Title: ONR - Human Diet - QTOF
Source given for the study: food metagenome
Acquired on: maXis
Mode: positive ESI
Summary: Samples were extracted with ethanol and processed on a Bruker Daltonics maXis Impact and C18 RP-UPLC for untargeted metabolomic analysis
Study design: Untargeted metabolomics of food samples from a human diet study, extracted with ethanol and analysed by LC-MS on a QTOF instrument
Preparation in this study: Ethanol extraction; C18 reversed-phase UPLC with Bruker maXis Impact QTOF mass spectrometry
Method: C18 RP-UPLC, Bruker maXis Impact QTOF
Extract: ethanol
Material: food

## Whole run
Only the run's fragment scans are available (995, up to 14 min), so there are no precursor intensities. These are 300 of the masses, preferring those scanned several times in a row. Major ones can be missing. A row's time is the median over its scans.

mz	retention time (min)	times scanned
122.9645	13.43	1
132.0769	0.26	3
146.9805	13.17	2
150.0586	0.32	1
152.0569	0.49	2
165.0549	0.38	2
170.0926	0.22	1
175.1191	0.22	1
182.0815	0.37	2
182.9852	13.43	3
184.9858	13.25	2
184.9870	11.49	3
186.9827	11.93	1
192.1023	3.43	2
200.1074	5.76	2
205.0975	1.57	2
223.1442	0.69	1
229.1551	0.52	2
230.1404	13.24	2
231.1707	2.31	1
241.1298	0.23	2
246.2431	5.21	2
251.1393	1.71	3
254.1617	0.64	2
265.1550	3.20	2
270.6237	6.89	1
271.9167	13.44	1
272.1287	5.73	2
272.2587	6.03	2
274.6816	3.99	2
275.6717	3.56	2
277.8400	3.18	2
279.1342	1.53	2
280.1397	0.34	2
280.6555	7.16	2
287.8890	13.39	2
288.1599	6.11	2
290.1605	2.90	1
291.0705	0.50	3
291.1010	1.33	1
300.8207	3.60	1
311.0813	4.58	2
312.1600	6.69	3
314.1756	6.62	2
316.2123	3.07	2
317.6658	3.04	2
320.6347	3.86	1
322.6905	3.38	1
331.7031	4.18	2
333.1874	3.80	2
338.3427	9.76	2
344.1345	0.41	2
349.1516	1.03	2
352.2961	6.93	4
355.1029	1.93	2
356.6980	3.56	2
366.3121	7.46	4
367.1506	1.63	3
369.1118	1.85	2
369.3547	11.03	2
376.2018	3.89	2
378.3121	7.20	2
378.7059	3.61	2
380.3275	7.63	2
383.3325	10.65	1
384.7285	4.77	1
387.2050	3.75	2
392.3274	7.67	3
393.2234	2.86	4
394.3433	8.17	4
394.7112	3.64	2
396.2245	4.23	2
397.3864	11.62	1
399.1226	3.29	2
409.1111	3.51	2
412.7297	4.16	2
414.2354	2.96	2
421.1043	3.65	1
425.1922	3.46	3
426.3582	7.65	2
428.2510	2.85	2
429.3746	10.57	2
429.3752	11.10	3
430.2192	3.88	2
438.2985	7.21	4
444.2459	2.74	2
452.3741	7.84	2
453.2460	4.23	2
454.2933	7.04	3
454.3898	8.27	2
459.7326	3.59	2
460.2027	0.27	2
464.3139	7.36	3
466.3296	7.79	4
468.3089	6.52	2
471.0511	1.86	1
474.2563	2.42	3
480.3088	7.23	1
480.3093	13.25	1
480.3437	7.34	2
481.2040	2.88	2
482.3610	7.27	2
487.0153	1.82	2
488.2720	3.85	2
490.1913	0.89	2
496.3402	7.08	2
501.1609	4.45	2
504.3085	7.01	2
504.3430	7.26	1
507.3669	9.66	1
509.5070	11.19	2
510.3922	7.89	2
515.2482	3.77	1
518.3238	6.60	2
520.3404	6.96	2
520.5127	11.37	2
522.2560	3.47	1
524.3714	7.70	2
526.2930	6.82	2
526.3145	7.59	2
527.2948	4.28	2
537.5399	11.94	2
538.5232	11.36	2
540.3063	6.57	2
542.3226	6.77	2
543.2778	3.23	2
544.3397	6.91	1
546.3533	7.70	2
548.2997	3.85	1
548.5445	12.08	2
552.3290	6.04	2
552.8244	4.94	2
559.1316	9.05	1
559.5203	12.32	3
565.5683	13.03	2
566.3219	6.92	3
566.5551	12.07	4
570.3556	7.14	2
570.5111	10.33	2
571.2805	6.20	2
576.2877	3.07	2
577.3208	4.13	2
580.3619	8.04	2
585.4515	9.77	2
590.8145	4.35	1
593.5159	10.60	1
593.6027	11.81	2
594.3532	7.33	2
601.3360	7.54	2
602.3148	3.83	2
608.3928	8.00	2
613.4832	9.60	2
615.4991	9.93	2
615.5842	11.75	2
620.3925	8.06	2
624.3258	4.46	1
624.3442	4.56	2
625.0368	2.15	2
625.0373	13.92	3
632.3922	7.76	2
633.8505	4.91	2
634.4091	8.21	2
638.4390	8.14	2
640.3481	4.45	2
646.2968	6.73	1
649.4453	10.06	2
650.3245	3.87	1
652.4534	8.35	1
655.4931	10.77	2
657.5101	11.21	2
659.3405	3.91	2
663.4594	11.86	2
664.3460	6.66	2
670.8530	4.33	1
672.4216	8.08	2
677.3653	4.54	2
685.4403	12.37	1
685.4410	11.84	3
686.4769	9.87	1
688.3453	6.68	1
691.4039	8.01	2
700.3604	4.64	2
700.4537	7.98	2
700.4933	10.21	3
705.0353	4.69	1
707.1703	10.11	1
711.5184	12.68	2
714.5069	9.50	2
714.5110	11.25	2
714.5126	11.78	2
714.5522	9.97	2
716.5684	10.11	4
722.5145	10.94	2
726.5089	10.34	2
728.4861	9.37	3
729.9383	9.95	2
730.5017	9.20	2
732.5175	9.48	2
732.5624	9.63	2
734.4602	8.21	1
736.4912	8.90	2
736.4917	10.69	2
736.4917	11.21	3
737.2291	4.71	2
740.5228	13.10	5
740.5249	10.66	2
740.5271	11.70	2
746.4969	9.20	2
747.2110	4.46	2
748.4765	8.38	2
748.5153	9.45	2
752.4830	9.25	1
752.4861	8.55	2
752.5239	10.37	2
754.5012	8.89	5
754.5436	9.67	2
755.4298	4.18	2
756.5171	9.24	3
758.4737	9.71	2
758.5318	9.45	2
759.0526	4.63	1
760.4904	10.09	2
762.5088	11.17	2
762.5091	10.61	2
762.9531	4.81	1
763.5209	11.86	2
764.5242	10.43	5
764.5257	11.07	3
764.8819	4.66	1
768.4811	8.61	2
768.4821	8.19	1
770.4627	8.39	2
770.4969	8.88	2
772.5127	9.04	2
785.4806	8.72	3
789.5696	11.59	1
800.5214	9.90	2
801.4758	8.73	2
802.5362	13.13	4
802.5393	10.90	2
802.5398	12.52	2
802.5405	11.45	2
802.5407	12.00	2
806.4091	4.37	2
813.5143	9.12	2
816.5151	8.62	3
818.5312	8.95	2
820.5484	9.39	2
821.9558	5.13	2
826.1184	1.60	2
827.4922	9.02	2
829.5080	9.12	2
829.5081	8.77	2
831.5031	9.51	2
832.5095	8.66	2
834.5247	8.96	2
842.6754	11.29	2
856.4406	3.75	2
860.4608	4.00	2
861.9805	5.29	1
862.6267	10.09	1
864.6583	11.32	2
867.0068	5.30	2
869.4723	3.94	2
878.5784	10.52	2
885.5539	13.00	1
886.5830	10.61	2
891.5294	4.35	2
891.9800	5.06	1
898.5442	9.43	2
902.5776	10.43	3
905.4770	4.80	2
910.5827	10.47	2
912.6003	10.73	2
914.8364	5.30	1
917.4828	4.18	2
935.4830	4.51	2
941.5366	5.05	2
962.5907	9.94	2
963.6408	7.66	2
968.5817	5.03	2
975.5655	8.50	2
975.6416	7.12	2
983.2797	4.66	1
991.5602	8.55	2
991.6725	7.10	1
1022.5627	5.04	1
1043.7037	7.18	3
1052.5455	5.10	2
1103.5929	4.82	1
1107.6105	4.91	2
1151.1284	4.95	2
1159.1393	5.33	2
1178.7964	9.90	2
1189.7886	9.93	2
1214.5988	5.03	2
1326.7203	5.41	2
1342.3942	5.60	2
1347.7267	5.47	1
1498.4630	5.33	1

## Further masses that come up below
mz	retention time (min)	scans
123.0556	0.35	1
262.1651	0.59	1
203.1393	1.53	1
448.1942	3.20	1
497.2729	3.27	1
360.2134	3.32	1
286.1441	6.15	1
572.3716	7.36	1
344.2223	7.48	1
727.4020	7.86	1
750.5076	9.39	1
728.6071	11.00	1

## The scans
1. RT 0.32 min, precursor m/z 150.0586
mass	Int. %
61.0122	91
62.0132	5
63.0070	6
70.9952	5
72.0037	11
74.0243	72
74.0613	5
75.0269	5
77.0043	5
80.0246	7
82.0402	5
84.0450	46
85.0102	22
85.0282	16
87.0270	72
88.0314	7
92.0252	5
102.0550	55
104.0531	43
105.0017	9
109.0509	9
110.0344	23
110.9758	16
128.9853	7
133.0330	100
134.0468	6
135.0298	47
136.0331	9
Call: Best structure, with high confidence: Methionine, CSCCC(N)C(=O)O (C5H11NO2S, [M+H]+). Confidence 0.94.
Possible structures for C5H11NO2S [M+H]+ (probability):
- Methionine, CSCCC(N)C(=O)O (0.94)
- not listed (0.06)
Peak assignments:
- 70.9952 C3H3S+
- 74.0243 C2H4NO2+ loss of C3H8S
- 84.0450 C4H6NO+
- 85.0102 C4H5S+
- 85.0282 C4H5O2+
- 87.0270 C4H7S+ loss of CH5NO2
- 102.0550 C4H8NO2+ loss of CH4S
- 104.0531 C4H10NS+ loss of CH2O2
- 105.0017 C3H5O2S+ loss of C2H7N
- 133.0330 C5H9O2S+ loss of NH3

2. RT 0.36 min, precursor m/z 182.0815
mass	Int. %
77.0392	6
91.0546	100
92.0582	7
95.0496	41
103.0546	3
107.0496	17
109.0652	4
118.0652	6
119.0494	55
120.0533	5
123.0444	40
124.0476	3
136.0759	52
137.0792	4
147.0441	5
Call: C9H11NO3, seen as [M+H]+. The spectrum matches Tyrosine, C(c1ccc(O)cc1)C(N)C(=O)O (MSI level 2).
Peak assignments:
- 77.0392 C6H5+ phenyl
- 91.0546 C7H7+ benzyl/tropylium
- 95.0496 C6H7O+ (*c1ccc(O)cc1)
- 103.0546 C8H7+ loss of CH5NO3
- 107.0496 C7H7O+ hydroxybenzyl
- 109.0652 C7H9O+ (*Cc1ccc(O)cc1)
- 118.0652 C8H8N+ loss of CH2O2 + H2O
- 119.0494 C8H7O+ loss of CH5NO2
- 123.0444 C7H7O2+ loss of C2H5NO
- 136.0759 C8H10NO+ tyrosine immonium
- 147.0441 C9H7O2+ loss of H2O + NH3

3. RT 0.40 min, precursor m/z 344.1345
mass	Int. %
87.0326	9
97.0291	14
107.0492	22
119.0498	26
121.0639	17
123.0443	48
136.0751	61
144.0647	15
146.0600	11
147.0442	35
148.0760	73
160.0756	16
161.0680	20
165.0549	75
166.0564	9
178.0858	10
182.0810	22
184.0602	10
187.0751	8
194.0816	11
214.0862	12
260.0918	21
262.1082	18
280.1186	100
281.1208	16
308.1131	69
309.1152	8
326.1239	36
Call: [M+H]+ of C15H21NO8; probably N-Fructosyl tyrosine, O=C(O)C(Cc1ccc(O)cc1)NCC1(O)OC(CO)C(O)C1O or a near isomer. Confidence 0.81.
Possible structures for C15H21NO8 [M+H]+ (probability):
- N-(1-deoxy-fructopyranos-1-yl)-tyrosine betaine, O=C(O)C(Cc1ccc(O)cc1)NCC1(O)OCC(O)C(O)C1O (0.16)
- N-Fructosyl tyrosine, O=C(O)C(Cc1ccc(O)cc1)NCC1(O)OC(CO)C(O)C1O (0.16)
- O=C(O)C(Cc1ccc(O)cc1)NCC(=O)C(O)C(O)C(O)CO (0.04)
- not listed (0.64)
Peak assignments:
- 97.0291 C5H5O2+
- 107.0492 C7H7O+
- 119.0498 C8H7O+
- 123.0443 C7H7O2+
- 136.0751 C8H10NO+
- 146.0600 C9H8NO+
- 147.0442 C9H7O2+
- 148.0760 C9H10NO+
- 160.0756 C10H10NO+
- 165.0549 C9H9O3+
- 178.0858 C10H12NO2+
- 182.0810 C9H12NO3+
- 184.0602 C8H10NO4+
- 187.0751 C12H11O2+
- 194.0816 C10H12NO3+
- 214.0862 C13H12NO2+
- 260.0918 C14H14NO4+
- 262.1082 C14H16NO4+
- 280.1186 C14H18NO5+ loss of CH2O2 + H2O
- 308.1131 C15H18NO6+ loss of 2 H2O
- 326.1239 C15H20NO7+ loss of H2O

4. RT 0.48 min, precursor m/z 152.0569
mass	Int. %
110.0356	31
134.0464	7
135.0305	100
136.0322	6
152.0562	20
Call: [M+H]+, C5H5N5O, Nc1nc(=O)c2[nH]cnc2[nH]1, guanine [level 2]. Compound class: Organoheterocyclic compounds > Imidazopyrimidines.
Peak assignments:
- 110.0356 C4H4N3O+ loss of CH2N2
- 134.0464 C5H4N5+ loss of H2O
- 135.0305 C5H3N4O+ loss of NH3
- 152.0562 C5H6N5O+ (precursor)

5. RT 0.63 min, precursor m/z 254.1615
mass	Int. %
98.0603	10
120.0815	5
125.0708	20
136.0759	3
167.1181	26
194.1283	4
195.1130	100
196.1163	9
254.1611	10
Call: Tentatively Verpacamide A, NC(N)=NCCCC1NC(=O)C2CCCN2C1=O or a related isomer (C11H19N5O2, [M+H]+). Confidence 0.70. Likely class: Carboxylic acids and derivatives.
Peak assignments:
- 98.0603 C5H8NO+
- 120.0815 C8H10N+
- 125.0708 C6H9N2O+
- 167.1181 C9H15N2O+ loss of C2H5N3O
- 195.1130 C10H15N2O2+ loss of CH5N3
- 254.1611 C11H20N5O2+ (precursor)

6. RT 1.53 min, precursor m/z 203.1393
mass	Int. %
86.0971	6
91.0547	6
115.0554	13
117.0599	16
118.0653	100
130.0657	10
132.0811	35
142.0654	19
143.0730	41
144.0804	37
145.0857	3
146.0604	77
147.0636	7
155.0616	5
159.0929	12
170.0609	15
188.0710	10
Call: Tentatively Ala-Leu, CC(C)CC(NC(=O)C(C)N)C(=O)O or a related isomer (C9H18N2O3, [M+H]+). Much of the strong signal is not assigned to this ion.

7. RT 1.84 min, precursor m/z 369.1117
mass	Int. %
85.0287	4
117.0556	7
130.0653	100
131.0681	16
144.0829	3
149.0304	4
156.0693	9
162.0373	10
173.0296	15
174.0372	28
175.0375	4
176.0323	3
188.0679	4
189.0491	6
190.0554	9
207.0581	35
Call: [M+H]+ of C16H20N2O6S, probably 3-Indolylmethyldesulfoglucosinolate, OCC1OC(SC(Cc2c[nH]c3ccccc23)=NO)C(O)C(O)C1O. Confidence 0.75.
Possible structures for C16H20N2O6S [M+H]+ (probability):
- 3-Indolylmethyldesulfoglucosinolate, OCC1OC(SC(Cc2c[nH]c3ccccc23)=NO)C(O)C(O)C1O (0.75)
- not listed (0.25)
Peak assignments:
- 117.0556 C5H9O3+
- 130.0653 C9H8N+ indolylmethyl (quinolinium)
- 162.0373 C9H8NS+
- 173.0296 C10H7NS+•
- 174.0372 C10H8NS+
- 189.0491 C10H9N2S+

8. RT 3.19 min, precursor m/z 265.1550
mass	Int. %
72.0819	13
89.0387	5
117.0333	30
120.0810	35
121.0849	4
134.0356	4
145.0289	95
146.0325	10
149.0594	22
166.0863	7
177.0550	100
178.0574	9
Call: Tentative: Feruloylputrescine (C14H20N2O3, [M+H]+), COc1cc(C=CC(=O)NCCCCN)ccc1O, or a close isomer. (Phenylpropanoids and polyketides / Cinnamic acids and derivatives).
Peak assignments:
- 72.0819 C4H10N+
- 89.0387 C7H5+
- 117.0333 C8H5O+
- 145.0289 C9H5O2+
- 149.0594 C9H9O2+
- 177.0550 C10H9O3+ loss of C4H12N2

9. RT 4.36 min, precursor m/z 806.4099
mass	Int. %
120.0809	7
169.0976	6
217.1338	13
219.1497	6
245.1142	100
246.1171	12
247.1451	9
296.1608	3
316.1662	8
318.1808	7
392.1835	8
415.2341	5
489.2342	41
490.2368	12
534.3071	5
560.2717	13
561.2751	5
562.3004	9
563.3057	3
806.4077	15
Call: Tentatively CC(NC(=O)C(NC(=O)C(N)Cc1ccccc1)C(C)C)C(=O)N1CCCC1C(=O)NC(Cc1ccccc1)C(=O)N1CCCC1C(=O)NC(CCC(=O)O)C(=O)O or a related isomer (C41H55N7O10, [M+H]+). Confidence 0.60. Likely class: Carboxylic acids and derivatives.
Peak assignments:
- 120.0809 C8H10N+
- 169.0976 C8H13N2O2+
- 217.1338 C13H17N2O+
- 219.1497 C13H19N2O+
- 247.1451 C14H19N2O2+
- 316.1662 C17H22N3O3+
- 560.2717 C27H38N5O8+
- 806.4077 C41H56N7O10+ (precursor)

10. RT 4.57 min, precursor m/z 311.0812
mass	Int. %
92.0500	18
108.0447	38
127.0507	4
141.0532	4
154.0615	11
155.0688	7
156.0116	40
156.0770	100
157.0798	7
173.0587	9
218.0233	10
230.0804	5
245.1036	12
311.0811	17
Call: [M+H]+ of C12H14N4O4S, probably Sulfadimethoxine, COc1cc(NS(=O)(=O)c2ccc(N)cc2)nc(OC)n1. Confidence 0.79. Likely class: Benzene and substituted derivatives.
Possible structures for C12H14N4O4S [M+H]+ (probability):
- Sulfadimethoxine, COc1cc(NS(=O)(=O)c2ccc(N)cc2)nc(OC)n1 (0.79)
- sulphamoprine, COc1cc(OC)nc(NS(=O)(=O)c2ccc(N)cc2)n1 (0.09)
- Sulfadoxine, COc1ncnc(NS(=O)(=O)c2ccc(N)cc2)c1OC (0.05)
- not listed (0.07)
Peak assignments:
- 92.0500 C6H6N+ (*c1ccc(N)cc1)
- 108.0447 C6H6NO+
- 154.0615 C6H8N3O2+ (*Nc1cc(OC)nc(OC)n1)
- 156.0116 C6H6NO2S+ (*S(=O)(=O)c1ccc(N)cc1)
- 156.0770 C6H10N3O2+ (*Nc1cc(OC)nc(OC)n1)
- 218.0233 C6H8N3O4S+ (*S(=O)(=O)Nc1cc(OC)nc(OC)n1)
- 245.1036 C12H13N4O2+ loss of H2O2S
- 311.0811 C12H15N4O4S+ (precursor)

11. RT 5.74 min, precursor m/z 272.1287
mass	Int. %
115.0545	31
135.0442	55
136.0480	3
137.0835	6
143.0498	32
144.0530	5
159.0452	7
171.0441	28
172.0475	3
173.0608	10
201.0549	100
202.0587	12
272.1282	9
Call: Level 2: Piperyline | C16H17NO3 | [M+H]+ | O=C(C=CC=Cc1ccc2c(c1)OCO2)N1CCCC1. (Benzodioxoles).
Peak assignments:
- 115.0545 C9H7+
- 135.0442 C8H7O2+
- 143.0498 C10H7O+
- 159.0452 C10H7O2+
- 171.0441 C11H7O2+
- 173.0608 C11H9O2+ (*C=CC=Cc1ccc2c(c1)OCO2)
- 201.0549 C12H9O3+ (*C(=O)C=CC=Cc1ccc2c(c1)OCO2)
- 272.1282 C16H18NO3+ (precursor)

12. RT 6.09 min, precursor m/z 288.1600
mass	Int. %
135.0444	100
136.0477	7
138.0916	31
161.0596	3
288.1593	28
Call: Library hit: Piperanine; C17H21NO3; [M+H]+; O=C(C=CCCc1ccc2c(c1)OCO2)N1CCCCC1. (Organoheterocyclic compounds > Benzodioxoles).
Peak assignments:
- 135.0444 C8H7O2+ methylenedioxybenzyl or methoxybenzoyl
- 138.0916 C8H12NO+ (*C=CC(=O)N1CCCCC1)
- 161.0596 C10H9O2+
- 288.1593 C17H22NO3+ (precursor)

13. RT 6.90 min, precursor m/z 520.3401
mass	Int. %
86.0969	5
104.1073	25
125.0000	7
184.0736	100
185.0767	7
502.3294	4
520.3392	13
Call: lysophosphatidylcholine; LPC 18:2; C26H50NO7P; [M+H]+.
Peak assignments:
- 86.0969 C5H12N+
- 104.1073 C5H14NO+
- 125.0000 C2H6O4P+
- 184.0736 C5H15NO4P+
- 502.3294 C26H49NO6P+ loss of H2O
- 520.3392 C26H51NO7P+ (precursor)

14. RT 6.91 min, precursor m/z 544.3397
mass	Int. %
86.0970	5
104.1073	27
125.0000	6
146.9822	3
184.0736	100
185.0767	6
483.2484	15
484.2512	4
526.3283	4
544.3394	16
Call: Likely the lipid LPC 20:4 (C28H50NO7P, [M+H]+). Confidence 0.88.
Peak assignments:
- 86.0970 C5H12N+
- 104.1073 C5H14NO+
- 125.0000 C2H6O4P+
- 184.0736 C5H15NO4P+
- 526.3283 C28H49NO6P+ loss of H2O
- 544.3394 C28H51NO7P+ (precursor)

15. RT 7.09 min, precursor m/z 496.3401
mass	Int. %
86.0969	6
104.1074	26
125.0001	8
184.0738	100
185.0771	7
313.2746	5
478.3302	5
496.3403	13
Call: LPC 16:0, C24H50NO7P, [M+H]+; lysophosphatidylcholine by its class-specific fragments.
Peak assignments:
- 86.0969 C5H12N+
- 104.1074 C5H14NO+
- 125.0001 C2H6O4P+
- 184.0738 C5H15NO4P+
- 313.2746 C19H37O3+
- 478.3302 C24H49NO6P+ loss of H2O
- 496.3403 C24H51NO7P+ (precursor)

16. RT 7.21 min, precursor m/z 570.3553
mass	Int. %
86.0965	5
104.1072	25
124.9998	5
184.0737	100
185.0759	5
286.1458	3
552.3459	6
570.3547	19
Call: Level 3: LPC 22:5 | C30H52NO7P | [M+H]+.
Peak assignments:
- 86.0965 C5H12N+
- 104.1072 C5H14NO+
- 124.9998 C2H6O4P+
- 184.0737 C5H15NO4P+
- 552.3459 C30H51NO6P+ loss of H2O
- 570.3547 C30H53NO7P+ (precursor)

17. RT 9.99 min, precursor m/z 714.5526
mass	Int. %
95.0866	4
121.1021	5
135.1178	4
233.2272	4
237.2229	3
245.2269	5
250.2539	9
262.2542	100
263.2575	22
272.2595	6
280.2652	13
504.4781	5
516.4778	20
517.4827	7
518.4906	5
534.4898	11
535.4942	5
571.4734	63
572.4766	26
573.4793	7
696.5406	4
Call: Tentatively the lipid HexCer 34:2;O3 (C40H75NO9, [M+H]+). Confidence 0.57.
Peak assignments:
- 121.1021 C9H13+
- 135.1178 C10H15+
- 245.2269 C18H29+
- 250.2539 C17H32N+
- 262.2542 C18H32N+
- 272.2595 C16H34NO2+
- 280.2652 C18H34NO+
- 504.4781 C33H62NO2+
- 516.4778 C34H62NO2+
- 534.4898 C34H64NO3+
- 571.4734 C37H63O4+
- 696.5406 C40H74NO8+ loss of H2O

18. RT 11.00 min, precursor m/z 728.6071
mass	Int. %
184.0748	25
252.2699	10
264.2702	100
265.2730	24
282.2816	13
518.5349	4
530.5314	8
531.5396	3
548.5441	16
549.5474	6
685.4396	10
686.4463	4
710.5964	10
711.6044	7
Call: The fragments point to hexosylceramide: HexCer 18:1;O2/18:0, C42H81NO8, [M+H]+.
Peak assignments:
- 252.2699 C17H34N+
- 264.2702 C18H34N+
- 530.5314 C36H68NO+
- 710.5964 C42H80NO7+ loss of H2O

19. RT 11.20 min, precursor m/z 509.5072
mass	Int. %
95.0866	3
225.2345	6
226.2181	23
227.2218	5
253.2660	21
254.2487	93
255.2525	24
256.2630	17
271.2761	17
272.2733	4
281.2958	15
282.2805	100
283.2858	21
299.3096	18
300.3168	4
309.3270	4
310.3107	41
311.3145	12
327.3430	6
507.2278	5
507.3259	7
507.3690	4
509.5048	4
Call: Tentatively N-[2-(tetradecanoylamino)ethyl]hexadecanamide, CCCCCCCCCCCCCCCC(=O)NCCNC(=O)CCCCCCCCCCCCC or a related isomer (C32H64N2O2, [M+H]+). Confidence 0.50. Likely class: Fatty Acyls.
Peak assignments:
- 226.2181 C14H28NO+
- 254.2487 C16H32NO+
- 256.2630 C16H34NO+
- 271.2761 C16H35N2O+
- 281.2958 C18H37N2+
- 282.2805 C18H36NO+
- 310.3107 C20H40NO+
- 509.5048 C32H65N2O2+ (precursor)

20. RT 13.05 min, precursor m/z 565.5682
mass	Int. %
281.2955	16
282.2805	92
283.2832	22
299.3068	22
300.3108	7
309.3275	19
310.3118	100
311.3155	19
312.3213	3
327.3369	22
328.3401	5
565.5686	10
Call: Tentatively N-[2-(hexadecanoylamino)ethyl]octadecanamide, CCCCCCCCCCCCCCCCCC(=O)NCCNC(=O)CCCCCCCCCCCCCCC or a related isomer (C36H72N2O2, [M+H]+). Confidence 0.52.
Possible structures for C36H72N2O2 [M+H]+ (probability):
- N-[2-(hexadecanoylamino)ethyl]octadecanamide, CCCCCCCCCCCCCCCCCC(=O)NCCNC(=O)CCCCCCCCCCCCCCC (0.43)
- not listed (0.57)
Peak assignments:
- 281.2955 C18H37N2+
- 282.2805 C18H36NO+
- 299.3068 C18H39N2O+
- 309.3275 C20H41N2+
- 310.3118 C20H40NO+
- 327.3369 C20H43N2O+
- 565.5686 C36H73N2O2+ (precursor)

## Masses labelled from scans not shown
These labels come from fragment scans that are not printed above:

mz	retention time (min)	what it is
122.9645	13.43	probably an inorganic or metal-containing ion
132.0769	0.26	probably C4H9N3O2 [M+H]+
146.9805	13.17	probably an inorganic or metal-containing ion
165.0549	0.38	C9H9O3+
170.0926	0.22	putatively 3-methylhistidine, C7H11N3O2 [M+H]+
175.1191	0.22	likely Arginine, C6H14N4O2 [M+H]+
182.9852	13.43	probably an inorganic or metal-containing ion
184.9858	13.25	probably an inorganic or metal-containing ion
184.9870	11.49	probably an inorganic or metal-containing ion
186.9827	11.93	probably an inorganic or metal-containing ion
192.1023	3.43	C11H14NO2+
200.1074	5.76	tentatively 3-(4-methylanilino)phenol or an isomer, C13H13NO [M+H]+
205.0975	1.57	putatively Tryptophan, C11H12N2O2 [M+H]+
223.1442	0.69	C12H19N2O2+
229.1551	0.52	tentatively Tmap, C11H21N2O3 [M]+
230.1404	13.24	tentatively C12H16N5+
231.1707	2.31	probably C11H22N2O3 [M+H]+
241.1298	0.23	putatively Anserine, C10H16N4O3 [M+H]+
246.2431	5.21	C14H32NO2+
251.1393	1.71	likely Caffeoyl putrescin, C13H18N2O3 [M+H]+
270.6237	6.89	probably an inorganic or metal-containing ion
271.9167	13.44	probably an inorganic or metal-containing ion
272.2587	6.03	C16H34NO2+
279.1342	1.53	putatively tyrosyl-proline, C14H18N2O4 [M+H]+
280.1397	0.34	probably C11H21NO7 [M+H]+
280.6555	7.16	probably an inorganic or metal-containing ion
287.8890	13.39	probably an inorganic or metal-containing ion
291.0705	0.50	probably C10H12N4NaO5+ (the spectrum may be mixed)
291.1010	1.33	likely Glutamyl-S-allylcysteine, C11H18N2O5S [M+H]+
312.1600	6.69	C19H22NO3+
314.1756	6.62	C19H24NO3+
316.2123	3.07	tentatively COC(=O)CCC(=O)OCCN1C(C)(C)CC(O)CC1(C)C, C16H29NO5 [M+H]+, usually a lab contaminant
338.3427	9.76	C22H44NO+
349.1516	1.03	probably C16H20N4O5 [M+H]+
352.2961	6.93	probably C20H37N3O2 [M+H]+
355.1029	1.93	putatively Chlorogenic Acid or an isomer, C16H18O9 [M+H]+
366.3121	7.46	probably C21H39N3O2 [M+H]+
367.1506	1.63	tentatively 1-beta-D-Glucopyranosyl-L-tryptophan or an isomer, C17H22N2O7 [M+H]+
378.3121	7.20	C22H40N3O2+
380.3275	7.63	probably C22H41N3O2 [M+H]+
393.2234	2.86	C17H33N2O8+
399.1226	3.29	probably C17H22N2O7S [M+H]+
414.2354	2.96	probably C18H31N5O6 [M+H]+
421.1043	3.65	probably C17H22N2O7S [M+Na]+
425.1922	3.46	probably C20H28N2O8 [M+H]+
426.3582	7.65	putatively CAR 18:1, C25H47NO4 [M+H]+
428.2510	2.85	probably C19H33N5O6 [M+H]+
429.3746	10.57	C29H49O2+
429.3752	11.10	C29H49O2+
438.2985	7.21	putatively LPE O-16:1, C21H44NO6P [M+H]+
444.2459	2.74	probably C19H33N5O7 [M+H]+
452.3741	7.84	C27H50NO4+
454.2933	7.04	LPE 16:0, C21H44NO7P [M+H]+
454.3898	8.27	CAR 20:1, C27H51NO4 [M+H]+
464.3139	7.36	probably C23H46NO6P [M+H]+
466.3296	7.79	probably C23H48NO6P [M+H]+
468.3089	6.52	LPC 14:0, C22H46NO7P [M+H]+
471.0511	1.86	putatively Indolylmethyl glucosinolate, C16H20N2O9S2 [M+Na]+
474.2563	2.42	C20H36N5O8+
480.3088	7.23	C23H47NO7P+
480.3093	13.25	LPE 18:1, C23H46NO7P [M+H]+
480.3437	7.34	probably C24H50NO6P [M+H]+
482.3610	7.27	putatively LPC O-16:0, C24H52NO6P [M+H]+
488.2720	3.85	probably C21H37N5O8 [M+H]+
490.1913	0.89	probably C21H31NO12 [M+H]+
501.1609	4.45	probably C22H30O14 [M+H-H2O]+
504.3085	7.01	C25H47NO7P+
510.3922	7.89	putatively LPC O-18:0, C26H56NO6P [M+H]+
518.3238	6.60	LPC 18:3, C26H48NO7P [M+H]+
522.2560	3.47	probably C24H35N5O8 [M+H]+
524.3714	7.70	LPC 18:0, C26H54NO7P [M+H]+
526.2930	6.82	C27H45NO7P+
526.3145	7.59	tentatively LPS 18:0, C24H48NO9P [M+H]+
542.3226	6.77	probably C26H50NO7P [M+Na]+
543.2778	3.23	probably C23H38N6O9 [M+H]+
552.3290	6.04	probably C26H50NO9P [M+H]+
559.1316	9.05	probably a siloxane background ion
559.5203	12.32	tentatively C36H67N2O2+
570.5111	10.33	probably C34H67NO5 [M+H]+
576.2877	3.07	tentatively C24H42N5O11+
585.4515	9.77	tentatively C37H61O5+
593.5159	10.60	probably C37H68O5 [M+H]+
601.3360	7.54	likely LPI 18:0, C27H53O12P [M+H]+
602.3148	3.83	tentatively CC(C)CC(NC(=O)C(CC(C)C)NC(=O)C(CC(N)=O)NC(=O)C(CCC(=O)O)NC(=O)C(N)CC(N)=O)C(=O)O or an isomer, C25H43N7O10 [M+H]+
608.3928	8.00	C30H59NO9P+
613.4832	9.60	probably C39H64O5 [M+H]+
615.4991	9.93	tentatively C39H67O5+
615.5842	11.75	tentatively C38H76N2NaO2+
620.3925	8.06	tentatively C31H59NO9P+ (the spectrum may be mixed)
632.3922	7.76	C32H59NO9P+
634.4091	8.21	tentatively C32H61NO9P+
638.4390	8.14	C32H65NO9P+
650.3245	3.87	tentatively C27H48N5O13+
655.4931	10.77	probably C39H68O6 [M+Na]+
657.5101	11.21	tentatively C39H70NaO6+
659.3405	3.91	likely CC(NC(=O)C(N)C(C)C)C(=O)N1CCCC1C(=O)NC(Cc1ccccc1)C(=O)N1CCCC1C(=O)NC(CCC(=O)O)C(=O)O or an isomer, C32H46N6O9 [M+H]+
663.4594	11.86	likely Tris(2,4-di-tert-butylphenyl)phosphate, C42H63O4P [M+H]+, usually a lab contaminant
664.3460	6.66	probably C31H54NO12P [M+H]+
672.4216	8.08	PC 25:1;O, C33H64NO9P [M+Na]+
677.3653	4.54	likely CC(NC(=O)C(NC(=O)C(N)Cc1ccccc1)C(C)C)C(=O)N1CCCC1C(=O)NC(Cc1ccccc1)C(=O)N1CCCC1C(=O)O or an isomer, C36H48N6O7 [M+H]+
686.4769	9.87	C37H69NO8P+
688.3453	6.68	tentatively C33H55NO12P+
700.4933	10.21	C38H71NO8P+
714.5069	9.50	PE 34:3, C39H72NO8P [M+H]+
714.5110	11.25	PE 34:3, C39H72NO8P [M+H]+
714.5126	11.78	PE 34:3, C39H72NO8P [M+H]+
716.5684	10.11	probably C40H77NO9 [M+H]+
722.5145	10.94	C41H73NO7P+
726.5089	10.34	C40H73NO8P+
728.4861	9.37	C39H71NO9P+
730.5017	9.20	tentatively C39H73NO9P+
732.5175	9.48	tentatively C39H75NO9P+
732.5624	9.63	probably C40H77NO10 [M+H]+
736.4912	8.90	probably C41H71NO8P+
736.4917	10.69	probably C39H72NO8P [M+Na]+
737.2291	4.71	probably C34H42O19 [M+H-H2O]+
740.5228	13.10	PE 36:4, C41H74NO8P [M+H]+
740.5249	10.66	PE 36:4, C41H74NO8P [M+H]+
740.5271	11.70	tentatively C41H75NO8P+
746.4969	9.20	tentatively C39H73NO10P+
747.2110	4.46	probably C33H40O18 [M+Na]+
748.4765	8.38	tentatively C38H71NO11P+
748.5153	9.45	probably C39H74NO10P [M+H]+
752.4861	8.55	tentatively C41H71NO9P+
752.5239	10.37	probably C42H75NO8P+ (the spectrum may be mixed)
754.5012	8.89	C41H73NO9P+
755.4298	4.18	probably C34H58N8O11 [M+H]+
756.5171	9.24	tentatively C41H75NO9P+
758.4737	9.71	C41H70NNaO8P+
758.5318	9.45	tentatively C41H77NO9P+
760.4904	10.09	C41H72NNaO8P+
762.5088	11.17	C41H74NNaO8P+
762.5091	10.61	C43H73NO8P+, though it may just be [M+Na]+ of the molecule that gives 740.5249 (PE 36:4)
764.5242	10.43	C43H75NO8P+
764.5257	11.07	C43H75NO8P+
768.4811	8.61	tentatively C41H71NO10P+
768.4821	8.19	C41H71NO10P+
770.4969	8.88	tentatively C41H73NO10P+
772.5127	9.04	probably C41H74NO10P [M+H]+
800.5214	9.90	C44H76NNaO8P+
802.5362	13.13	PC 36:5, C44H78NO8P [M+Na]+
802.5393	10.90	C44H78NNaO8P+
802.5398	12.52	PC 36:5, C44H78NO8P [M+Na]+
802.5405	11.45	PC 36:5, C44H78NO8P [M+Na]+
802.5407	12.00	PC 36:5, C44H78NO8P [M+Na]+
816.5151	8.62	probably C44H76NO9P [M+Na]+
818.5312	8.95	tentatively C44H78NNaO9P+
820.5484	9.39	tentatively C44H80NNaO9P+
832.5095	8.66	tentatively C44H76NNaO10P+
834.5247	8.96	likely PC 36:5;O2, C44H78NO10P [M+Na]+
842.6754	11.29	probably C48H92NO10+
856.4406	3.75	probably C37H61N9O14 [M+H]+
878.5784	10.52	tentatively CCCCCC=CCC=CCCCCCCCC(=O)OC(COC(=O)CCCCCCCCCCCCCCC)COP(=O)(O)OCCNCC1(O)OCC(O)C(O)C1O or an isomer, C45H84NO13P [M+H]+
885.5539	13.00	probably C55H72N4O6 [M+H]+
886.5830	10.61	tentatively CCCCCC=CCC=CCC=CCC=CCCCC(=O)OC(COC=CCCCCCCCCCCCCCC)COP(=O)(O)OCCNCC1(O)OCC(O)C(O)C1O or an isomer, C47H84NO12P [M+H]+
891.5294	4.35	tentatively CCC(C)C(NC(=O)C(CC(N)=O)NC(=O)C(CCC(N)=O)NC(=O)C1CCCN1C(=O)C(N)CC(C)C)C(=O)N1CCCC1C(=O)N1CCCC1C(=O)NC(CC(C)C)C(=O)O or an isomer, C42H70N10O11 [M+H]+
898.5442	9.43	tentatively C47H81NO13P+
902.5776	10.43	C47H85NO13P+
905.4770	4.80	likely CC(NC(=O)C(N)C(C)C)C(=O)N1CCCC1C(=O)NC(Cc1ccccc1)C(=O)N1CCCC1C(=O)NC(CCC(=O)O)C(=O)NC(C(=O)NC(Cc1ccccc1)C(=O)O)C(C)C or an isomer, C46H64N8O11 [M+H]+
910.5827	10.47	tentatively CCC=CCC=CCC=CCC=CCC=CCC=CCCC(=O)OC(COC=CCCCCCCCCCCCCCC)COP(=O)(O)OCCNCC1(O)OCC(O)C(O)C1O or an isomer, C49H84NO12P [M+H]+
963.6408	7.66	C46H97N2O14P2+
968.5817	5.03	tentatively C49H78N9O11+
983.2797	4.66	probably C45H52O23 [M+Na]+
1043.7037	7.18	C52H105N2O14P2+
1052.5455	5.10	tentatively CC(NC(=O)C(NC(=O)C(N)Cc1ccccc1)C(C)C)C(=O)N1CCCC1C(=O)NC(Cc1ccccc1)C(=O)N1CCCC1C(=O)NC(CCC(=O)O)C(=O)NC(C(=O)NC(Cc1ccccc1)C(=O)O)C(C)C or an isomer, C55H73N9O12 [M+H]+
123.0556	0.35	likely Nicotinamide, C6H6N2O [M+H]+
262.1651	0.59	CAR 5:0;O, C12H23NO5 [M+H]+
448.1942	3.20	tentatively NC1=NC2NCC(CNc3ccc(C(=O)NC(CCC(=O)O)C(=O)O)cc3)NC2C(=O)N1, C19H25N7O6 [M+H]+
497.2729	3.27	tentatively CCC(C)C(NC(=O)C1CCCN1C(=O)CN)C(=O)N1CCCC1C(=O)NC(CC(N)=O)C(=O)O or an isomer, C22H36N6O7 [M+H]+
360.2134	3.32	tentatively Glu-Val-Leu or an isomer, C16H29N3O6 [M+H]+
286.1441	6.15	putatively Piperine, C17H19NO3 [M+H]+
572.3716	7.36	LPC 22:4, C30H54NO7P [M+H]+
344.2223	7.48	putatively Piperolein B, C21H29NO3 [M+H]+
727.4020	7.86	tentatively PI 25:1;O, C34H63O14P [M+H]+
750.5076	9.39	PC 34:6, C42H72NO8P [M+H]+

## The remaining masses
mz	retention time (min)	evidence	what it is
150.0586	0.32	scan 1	Methionine, C5H11NO2S [M+H]+
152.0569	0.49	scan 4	putatively guanine, C5H5N5O [M+H]+
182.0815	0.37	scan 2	putatively Tyrosine, C9H11NO3 [M+H]+
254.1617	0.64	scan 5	tentatively Verpacamide A or an isomer, C11H19N5O2 [M+H]+
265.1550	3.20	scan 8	tentatively Feruloylputrescine or an isomer, C14H20N2O3 [M+H]+
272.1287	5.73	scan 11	putatively Piperyline, C16H17NO3 [M+H]+
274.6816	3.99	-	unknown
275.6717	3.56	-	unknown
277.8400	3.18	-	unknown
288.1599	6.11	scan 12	putatively Piperanine, C17H21NO3 [M+H]+
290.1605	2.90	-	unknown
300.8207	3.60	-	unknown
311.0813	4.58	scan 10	likely Sulfadimethoxine, C12H14N4O4S [M+H]+, often an added standard
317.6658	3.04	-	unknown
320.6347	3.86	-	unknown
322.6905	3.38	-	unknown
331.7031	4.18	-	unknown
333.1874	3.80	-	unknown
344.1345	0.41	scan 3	likely N-Fructosyl tyrosine or an isomer, C15H21NO8 [M+H]+
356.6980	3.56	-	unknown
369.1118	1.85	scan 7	likely 3-Indolylmethyldesulfoglucosinolate, C16H20N2O6S [M+H]+
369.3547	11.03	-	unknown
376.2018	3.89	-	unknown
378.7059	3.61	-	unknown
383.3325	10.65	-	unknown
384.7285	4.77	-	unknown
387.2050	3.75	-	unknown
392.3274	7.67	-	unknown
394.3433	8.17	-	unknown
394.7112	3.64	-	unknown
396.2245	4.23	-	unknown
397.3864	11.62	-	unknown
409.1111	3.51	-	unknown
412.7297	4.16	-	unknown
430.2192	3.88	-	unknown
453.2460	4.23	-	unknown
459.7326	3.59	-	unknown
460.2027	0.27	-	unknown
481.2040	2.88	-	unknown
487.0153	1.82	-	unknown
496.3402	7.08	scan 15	LPC 16:0, C24H50NO7P [M+H]+
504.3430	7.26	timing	probably [M+Na]+ of the molecule that gives 482.3610 (putatively LPC O-16:0)
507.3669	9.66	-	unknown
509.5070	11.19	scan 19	tentatively N-[2-(tetradecanoylamino)ethyl]hexadecanamide or an isomer, C32H64N2O2 [M+H]+, usually a lab contaminant
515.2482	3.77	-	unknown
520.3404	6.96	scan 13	LPC 18:2, C26H50NO7P [M+H]+
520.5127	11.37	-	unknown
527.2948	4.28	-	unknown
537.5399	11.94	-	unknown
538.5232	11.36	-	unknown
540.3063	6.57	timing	probably [M+Na]+ of the molecule that gives 518.3238 (LPC 18:3)
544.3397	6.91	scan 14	likely LPC 20:4, C28H50NO7P [M+H]+
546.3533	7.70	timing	probably [M+Na]+ of the molecule that gives 524.3714 (LPC 18:0)
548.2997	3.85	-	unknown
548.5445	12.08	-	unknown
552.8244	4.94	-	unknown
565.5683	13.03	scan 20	tentatively N-[2-(hexadecanoylamino)ethyl]octadecanamide or an isomer, C36H72N2O2 [M+H]+, usually a lab contaminant
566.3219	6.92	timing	probably [M+Na]+ of the molecule that gives 544.3397 (likely LPC 20:4)
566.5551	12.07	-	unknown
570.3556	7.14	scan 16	LPC 22:5, C30H52NO7P [M+H]+
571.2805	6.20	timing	probably [2M+H]+ of the molecule that gives 286.1441 (putatively Piperine)
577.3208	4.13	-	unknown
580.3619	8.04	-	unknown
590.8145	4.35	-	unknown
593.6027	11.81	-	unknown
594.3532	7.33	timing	probably [M+Na]+ of the molecule that gives 572.3716 (LPC 22:4)
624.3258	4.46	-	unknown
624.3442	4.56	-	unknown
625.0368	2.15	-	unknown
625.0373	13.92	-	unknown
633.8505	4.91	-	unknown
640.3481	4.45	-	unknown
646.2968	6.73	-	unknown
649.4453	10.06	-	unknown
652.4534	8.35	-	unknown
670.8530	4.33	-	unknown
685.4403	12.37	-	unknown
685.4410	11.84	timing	probably [M+Na]+ of the molecule that gives 663.4594 (likely Tris(2,4-di-tert-butylphenyl)phosphate), usually a lab contaminant
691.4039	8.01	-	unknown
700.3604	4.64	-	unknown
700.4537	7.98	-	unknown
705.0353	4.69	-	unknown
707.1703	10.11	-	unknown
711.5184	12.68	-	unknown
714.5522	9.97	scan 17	tentatively HexCer 34:2;O3, C40H75NO9 [M+H]+
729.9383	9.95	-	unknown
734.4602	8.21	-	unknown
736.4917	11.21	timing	probably [M+Na]+ of the molecule that gives 714.5110 (PE 34:3)
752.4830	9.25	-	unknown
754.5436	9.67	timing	probably [M+Na]+ of the molecule that gives 732.5624 (C40H77NO10)
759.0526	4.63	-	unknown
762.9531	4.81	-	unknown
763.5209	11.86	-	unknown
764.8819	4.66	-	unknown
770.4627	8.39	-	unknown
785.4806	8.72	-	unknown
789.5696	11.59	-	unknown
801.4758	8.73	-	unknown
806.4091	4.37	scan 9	tentatively CC(NC(=O)C(NC(=O)C(N)Cc1ccccc1)C(C)C)C(=O)N1CCCC1C(=O)NC(Cc1ccccc1)C(=O)N1CCCC1C(=O)NC(CCC(=O)O)C(=O)O or an isomer, C41H55N7O10 [M+H]+
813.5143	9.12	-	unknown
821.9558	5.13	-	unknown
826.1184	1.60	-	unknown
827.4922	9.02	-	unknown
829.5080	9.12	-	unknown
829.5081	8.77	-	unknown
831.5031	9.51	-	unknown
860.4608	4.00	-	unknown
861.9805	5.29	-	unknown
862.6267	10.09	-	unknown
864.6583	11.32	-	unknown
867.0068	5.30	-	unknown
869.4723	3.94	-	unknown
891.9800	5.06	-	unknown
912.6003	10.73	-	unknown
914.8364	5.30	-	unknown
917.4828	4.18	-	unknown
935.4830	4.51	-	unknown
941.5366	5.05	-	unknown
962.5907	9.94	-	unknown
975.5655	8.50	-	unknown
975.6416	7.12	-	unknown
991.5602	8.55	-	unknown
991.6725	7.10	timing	probably [2M+H]+ of the molecule that gives 496.3402 (LPC 16:0)
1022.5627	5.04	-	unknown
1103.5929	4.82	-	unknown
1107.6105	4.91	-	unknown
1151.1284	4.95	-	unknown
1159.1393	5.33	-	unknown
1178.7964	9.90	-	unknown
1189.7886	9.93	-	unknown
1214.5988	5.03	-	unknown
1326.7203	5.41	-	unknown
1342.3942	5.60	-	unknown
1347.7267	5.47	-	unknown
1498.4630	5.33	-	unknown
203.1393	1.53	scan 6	tentatively Ala-Leu or an isomer, C9H18N2O3 [M+H]+ (the spectrum may be mixed)
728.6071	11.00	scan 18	HexCer 18:1;O2/18:0, C42H81NO8 [M+H]+

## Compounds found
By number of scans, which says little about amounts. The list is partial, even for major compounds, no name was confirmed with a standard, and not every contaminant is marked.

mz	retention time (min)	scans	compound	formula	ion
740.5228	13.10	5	PE 36:4	C41H74NO8P	[M+H]+
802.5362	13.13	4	PC 36:5	C44H78NO8P	[M+Na]+
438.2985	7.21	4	putatively LPE O-16:1	C21H44NO6P	[M+H]+
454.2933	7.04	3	LPE 16:0	C21H44NO7P	[M+H]+
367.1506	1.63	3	tentatively 1-beta-D-Glucopyranosyl-L-tryptophan or an isomer	C17H22N2O7	[M+H]+
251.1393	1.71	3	likely Caffeoyl putrescin	C13H18N2O3	[M+H]+
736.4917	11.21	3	PE 34:3	C39H72NO8P	probably [M+Na]+
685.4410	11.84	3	likely Tris(2,4-di-tert-butylphenyl)phosphate, usually a lab contaminant	C42H63O4P	probably [M+Na]+
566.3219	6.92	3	likely LPC 20:4	C28H50NO7P	probably [M+Na]+
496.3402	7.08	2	LPC 16:0	C24H50NO7P	[M+H]+
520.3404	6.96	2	LPC 18:2	C26H50NO7P	[M+H]+
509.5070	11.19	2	tentatively N-[2-(tetradecanoylamino)ethyl]hexadecanamide or an isomer, usually a lab contaminant	C32H64N2O2	[M+H]+
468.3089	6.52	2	LPC 14:0	C22H46NO7P	[M+H]+
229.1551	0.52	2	tentatively Tmap	C11H21N2O3	[M]+
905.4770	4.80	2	likely CC(NC(=O)C(N)C(C)C)C(=O)N1CCCC1C(=O)NC(Cc1ccccc1)C(=O)N1CCCC1C(=O)NC(CCC(=O)O)C(=O)NC(C(=O)NC(Cc1ccccc1)C(=O)O)C(C)C or an isomer	C46H64N8O11	[M+H]+
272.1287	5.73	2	putatively Piperyline	C16H17NO3	[M+H]+
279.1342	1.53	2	putatively tyrosyl-proline	C14H18N2O4	[M+H]+
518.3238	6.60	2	LPC 18:3	C26H48NO7P	[M+H]+
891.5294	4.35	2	tentatively CCC(C)C(NC(=O)C(CC(N)=O)NC(=O)C(CCC(N)=O)NC(=O)C1CCCN1C(=O)C(N)CC(C)C)C(=O)N1CCCC1C(=O)N1CCCC1C(=O)NC(CC(C)C)C(=O)O or an isomer	C42H70N10O11	[M+H]+
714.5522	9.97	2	tentatively HexCer 34:2;O3	C40H75NO9	[M+H]+
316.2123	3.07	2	tentatively COC(=O)CCC(=O)OCCN1C(C)(C)CC(O)CC1(C)C, usually a lab contaminant	C16H29NO5	[M+H]+
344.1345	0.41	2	likely N-Fructosyl tyrosine or an isomer	C15H21NO8	[M+H]+
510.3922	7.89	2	putatively LPC O-18:0	C26H56NO6P	[M+H]+
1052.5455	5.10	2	tentatively CC(NC(=O)C(NC(=O)C(N)Cc1ccccc1)C(C)C)C(=O)N1CCCC1C(=O)NC(Cc1ccccc1)C(=O)N1CCCC1C(=O)NC(CCC(=O)O)C(=O)NC(C(=O)NC(Cc1ccccc1)C(=O)O)C(C)C or an isomer	C55H73N9O12	[M+H]+
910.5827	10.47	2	tentatively CCC=CCC=CCC=CCC=CCC=CCC=CCCC(=O)OC(COC=CCCCCCCCCCCCCCC)COP(=O)(O)OCCNCC1(O)OCC(O)C(O)C1O or an isomer	C49H84NO12P	[M+H]+
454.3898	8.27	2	CAR 20:1	C27H51NO4	[M+H]+
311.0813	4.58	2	likely Sulfadimethoxine, often an added standard	C12H14N4O4S	[M+H]+
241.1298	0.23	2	putatively Anserine	C10H16N4O3	[M+H]+
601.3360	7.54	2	likely LPI 18:0	C27H53O12P	[M+H]+
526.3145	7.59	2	tentatively LPS 18:0	C24H48NO9P	[M+H]+
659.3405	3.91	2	likely CC(NC(=O)C(N)C(C)C)C(=O)N1CCCC1C(=O)NC(Cc1ccccc1)C(=O)N1CCCC1C(=O)NC(CCC(=O)O)C(=O)O or an isomer	C32H46N6O9	[M+H]+
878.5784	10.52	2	tentatively CCCCCC=CCC=CCCCCCCCC(=O)OC(COC(=O)CCCCCCCCCCCCCCC)COP(=O)(O)OCCNCC1(O)OCC(O)C(O)C1O or an isomer	C45H84NO13P	[M+H]+
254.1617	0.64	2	tentatively Verpacamide A or an isomer	C11H19N5O2	[M+H]+
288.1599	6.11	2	putatively Piperanine	C17H21NO3	[M+H]+
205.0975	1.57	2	putatively Tryptophan	C11H12N2O2	[M+H]+
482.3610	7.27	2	putatively LPC O-16:0	C24H52NO6P	[M+H]+
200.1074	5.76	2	tentatively 3-(4-methylanilino)phenol or an isomer	C13H13NO	[M+H]+
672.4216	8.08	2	PC 25:1;O	C33H64NO9P	[M+Na]+
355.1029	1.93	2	putatively Chlorogenic Acid or an isomer	C16H18O9	[M+H]+
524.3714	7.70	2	LPC 18:0	C26H54NO7P	[M+H]+
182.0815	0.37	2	putatively Tyrosine	C9H11NO3	[M+H]+
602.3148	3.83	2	tentatively CC(C)CC(NC(=O)C(CC(C)C)NC(=O)C(CC(N)=O)NC(=O)C(CCC(=O)O)NC(=O)C(N)CC(N)=O)C(=O)O or an isomer	C25H43N7O10	[M+H]+
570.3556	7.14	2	LPC 22:5	C30H52NO7P	[M+H]+
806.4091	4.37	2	tentatively CC(NC(=O)C(NC(=O)C(N)Cc1ccccc1)C(C)C)C(=O)N1CCCC1C(=O)NC(Cc1ccccc1)C(=O)N1CCCC1C(=O)NC(CCC(=O)O)C(=O)O or an isomer	C41H55N7O10	[M+H]+
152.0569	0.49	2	putatively guanine	C5H5N5O	[M+H]+
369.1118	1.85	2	likely 3-Indolylmethyldesulfoglucosinolate	C16H20N2O6S	[M+H]+
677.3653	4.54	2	likely CC(NC(=O)C(NC(=O)C(N)Cc1ccccc1)C(C)C)C(=O)N1CCCC1C(=O)NC(Cc1ccccc1)C(=O)N1CCCC1C(=O)O or an isomer	C36H48N6O7	[M+H]+
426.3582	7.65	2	putatively CAR 18:1	C25H47NO4	[M+H]+
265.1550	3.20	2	tentatively Feruloylputrescine or an isomer	C14H20N2O3	[M+H]+
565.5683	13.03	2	tentatively N-[2-(hexadecanoylamino)ethyl]octadecanamide or an isomer, usually a lab contaminant	C36H72N2O2	[M+H]+
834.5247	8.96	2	likely PC 36:5;O2	C44H78NO10P	[M+Na]+
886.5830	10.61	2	tentatively CCCCCC=CCC=CCC=CCC=CCCCC(=O)OC(COC=CCCCCCCCCCCCCCC)COP(=O)(O)OCCNCC1(O)OCC(O)C(O)C1O or an isomer	C47H84NO12P	[M+H]+
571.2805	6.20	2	putatively Piperine	C17H19NO3	probably [2M+H]+
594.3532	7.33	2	LPC 22:4	C30H54NO7P	probably [M+Na]+
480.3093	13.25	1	LPE 18:1	C23H46NO7P	[M+H]+
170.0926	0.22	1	putatively 3-methylhistidine	C7H11N3O2	[M+H]+
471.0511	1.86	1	putatively Indolylmethyl glucosinolate	C16H20N2O9S2	[M+Na]+
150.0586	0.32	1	Methionine	C5H11NO2S	[M+H]+
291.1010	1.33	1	likely Glutamyl-S-allylcysteine	C11H18N2O5S	[M+H]+
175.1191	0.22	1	likely Arginine	C6H14N4O2	[M+H]+
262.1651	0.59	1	CAR 5:0;O	C12H23NO5	[M+H]+
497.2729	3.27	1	tentatively CCC(C)C(NC(=O)C1CCCN1C(=O)CN)C(=O)N1CCCC1C(=O)NC(CC(N)=O)C(=O)O or an isomer	C22H36N6O7	[M+H]+
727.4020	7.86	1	tentatively PI 25:1;O	C34H63O14P	[M+H]+
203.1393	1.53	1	tentatively Ala-Leu or an isomer (the spectrum may be mixed)	C9H18N2O3	[M+H]+
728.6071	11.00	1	HexCer 18:1;O2/18:0	C42H81NO8	[M+H]+
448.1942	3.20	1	tentatively NC1=NC2NCC(CNc3ccc(C(=O)NC(CCC(=O)O)C(=O)O)cc3)NC2C(=O)N1	C19H25N7O6	[M+H]+
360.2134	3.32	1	tentatively Glu-Val-Leu or an isomer	C16H29N3O6	[M+H]+
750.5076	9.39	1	PC 34:6	C42H72NO8P	[M+H]+
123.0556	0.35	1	likely Nicotinamide	C6H6N2O	[M+H]+
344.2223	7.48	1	putatively Piperolein B	C21H29NO3	[M+H]+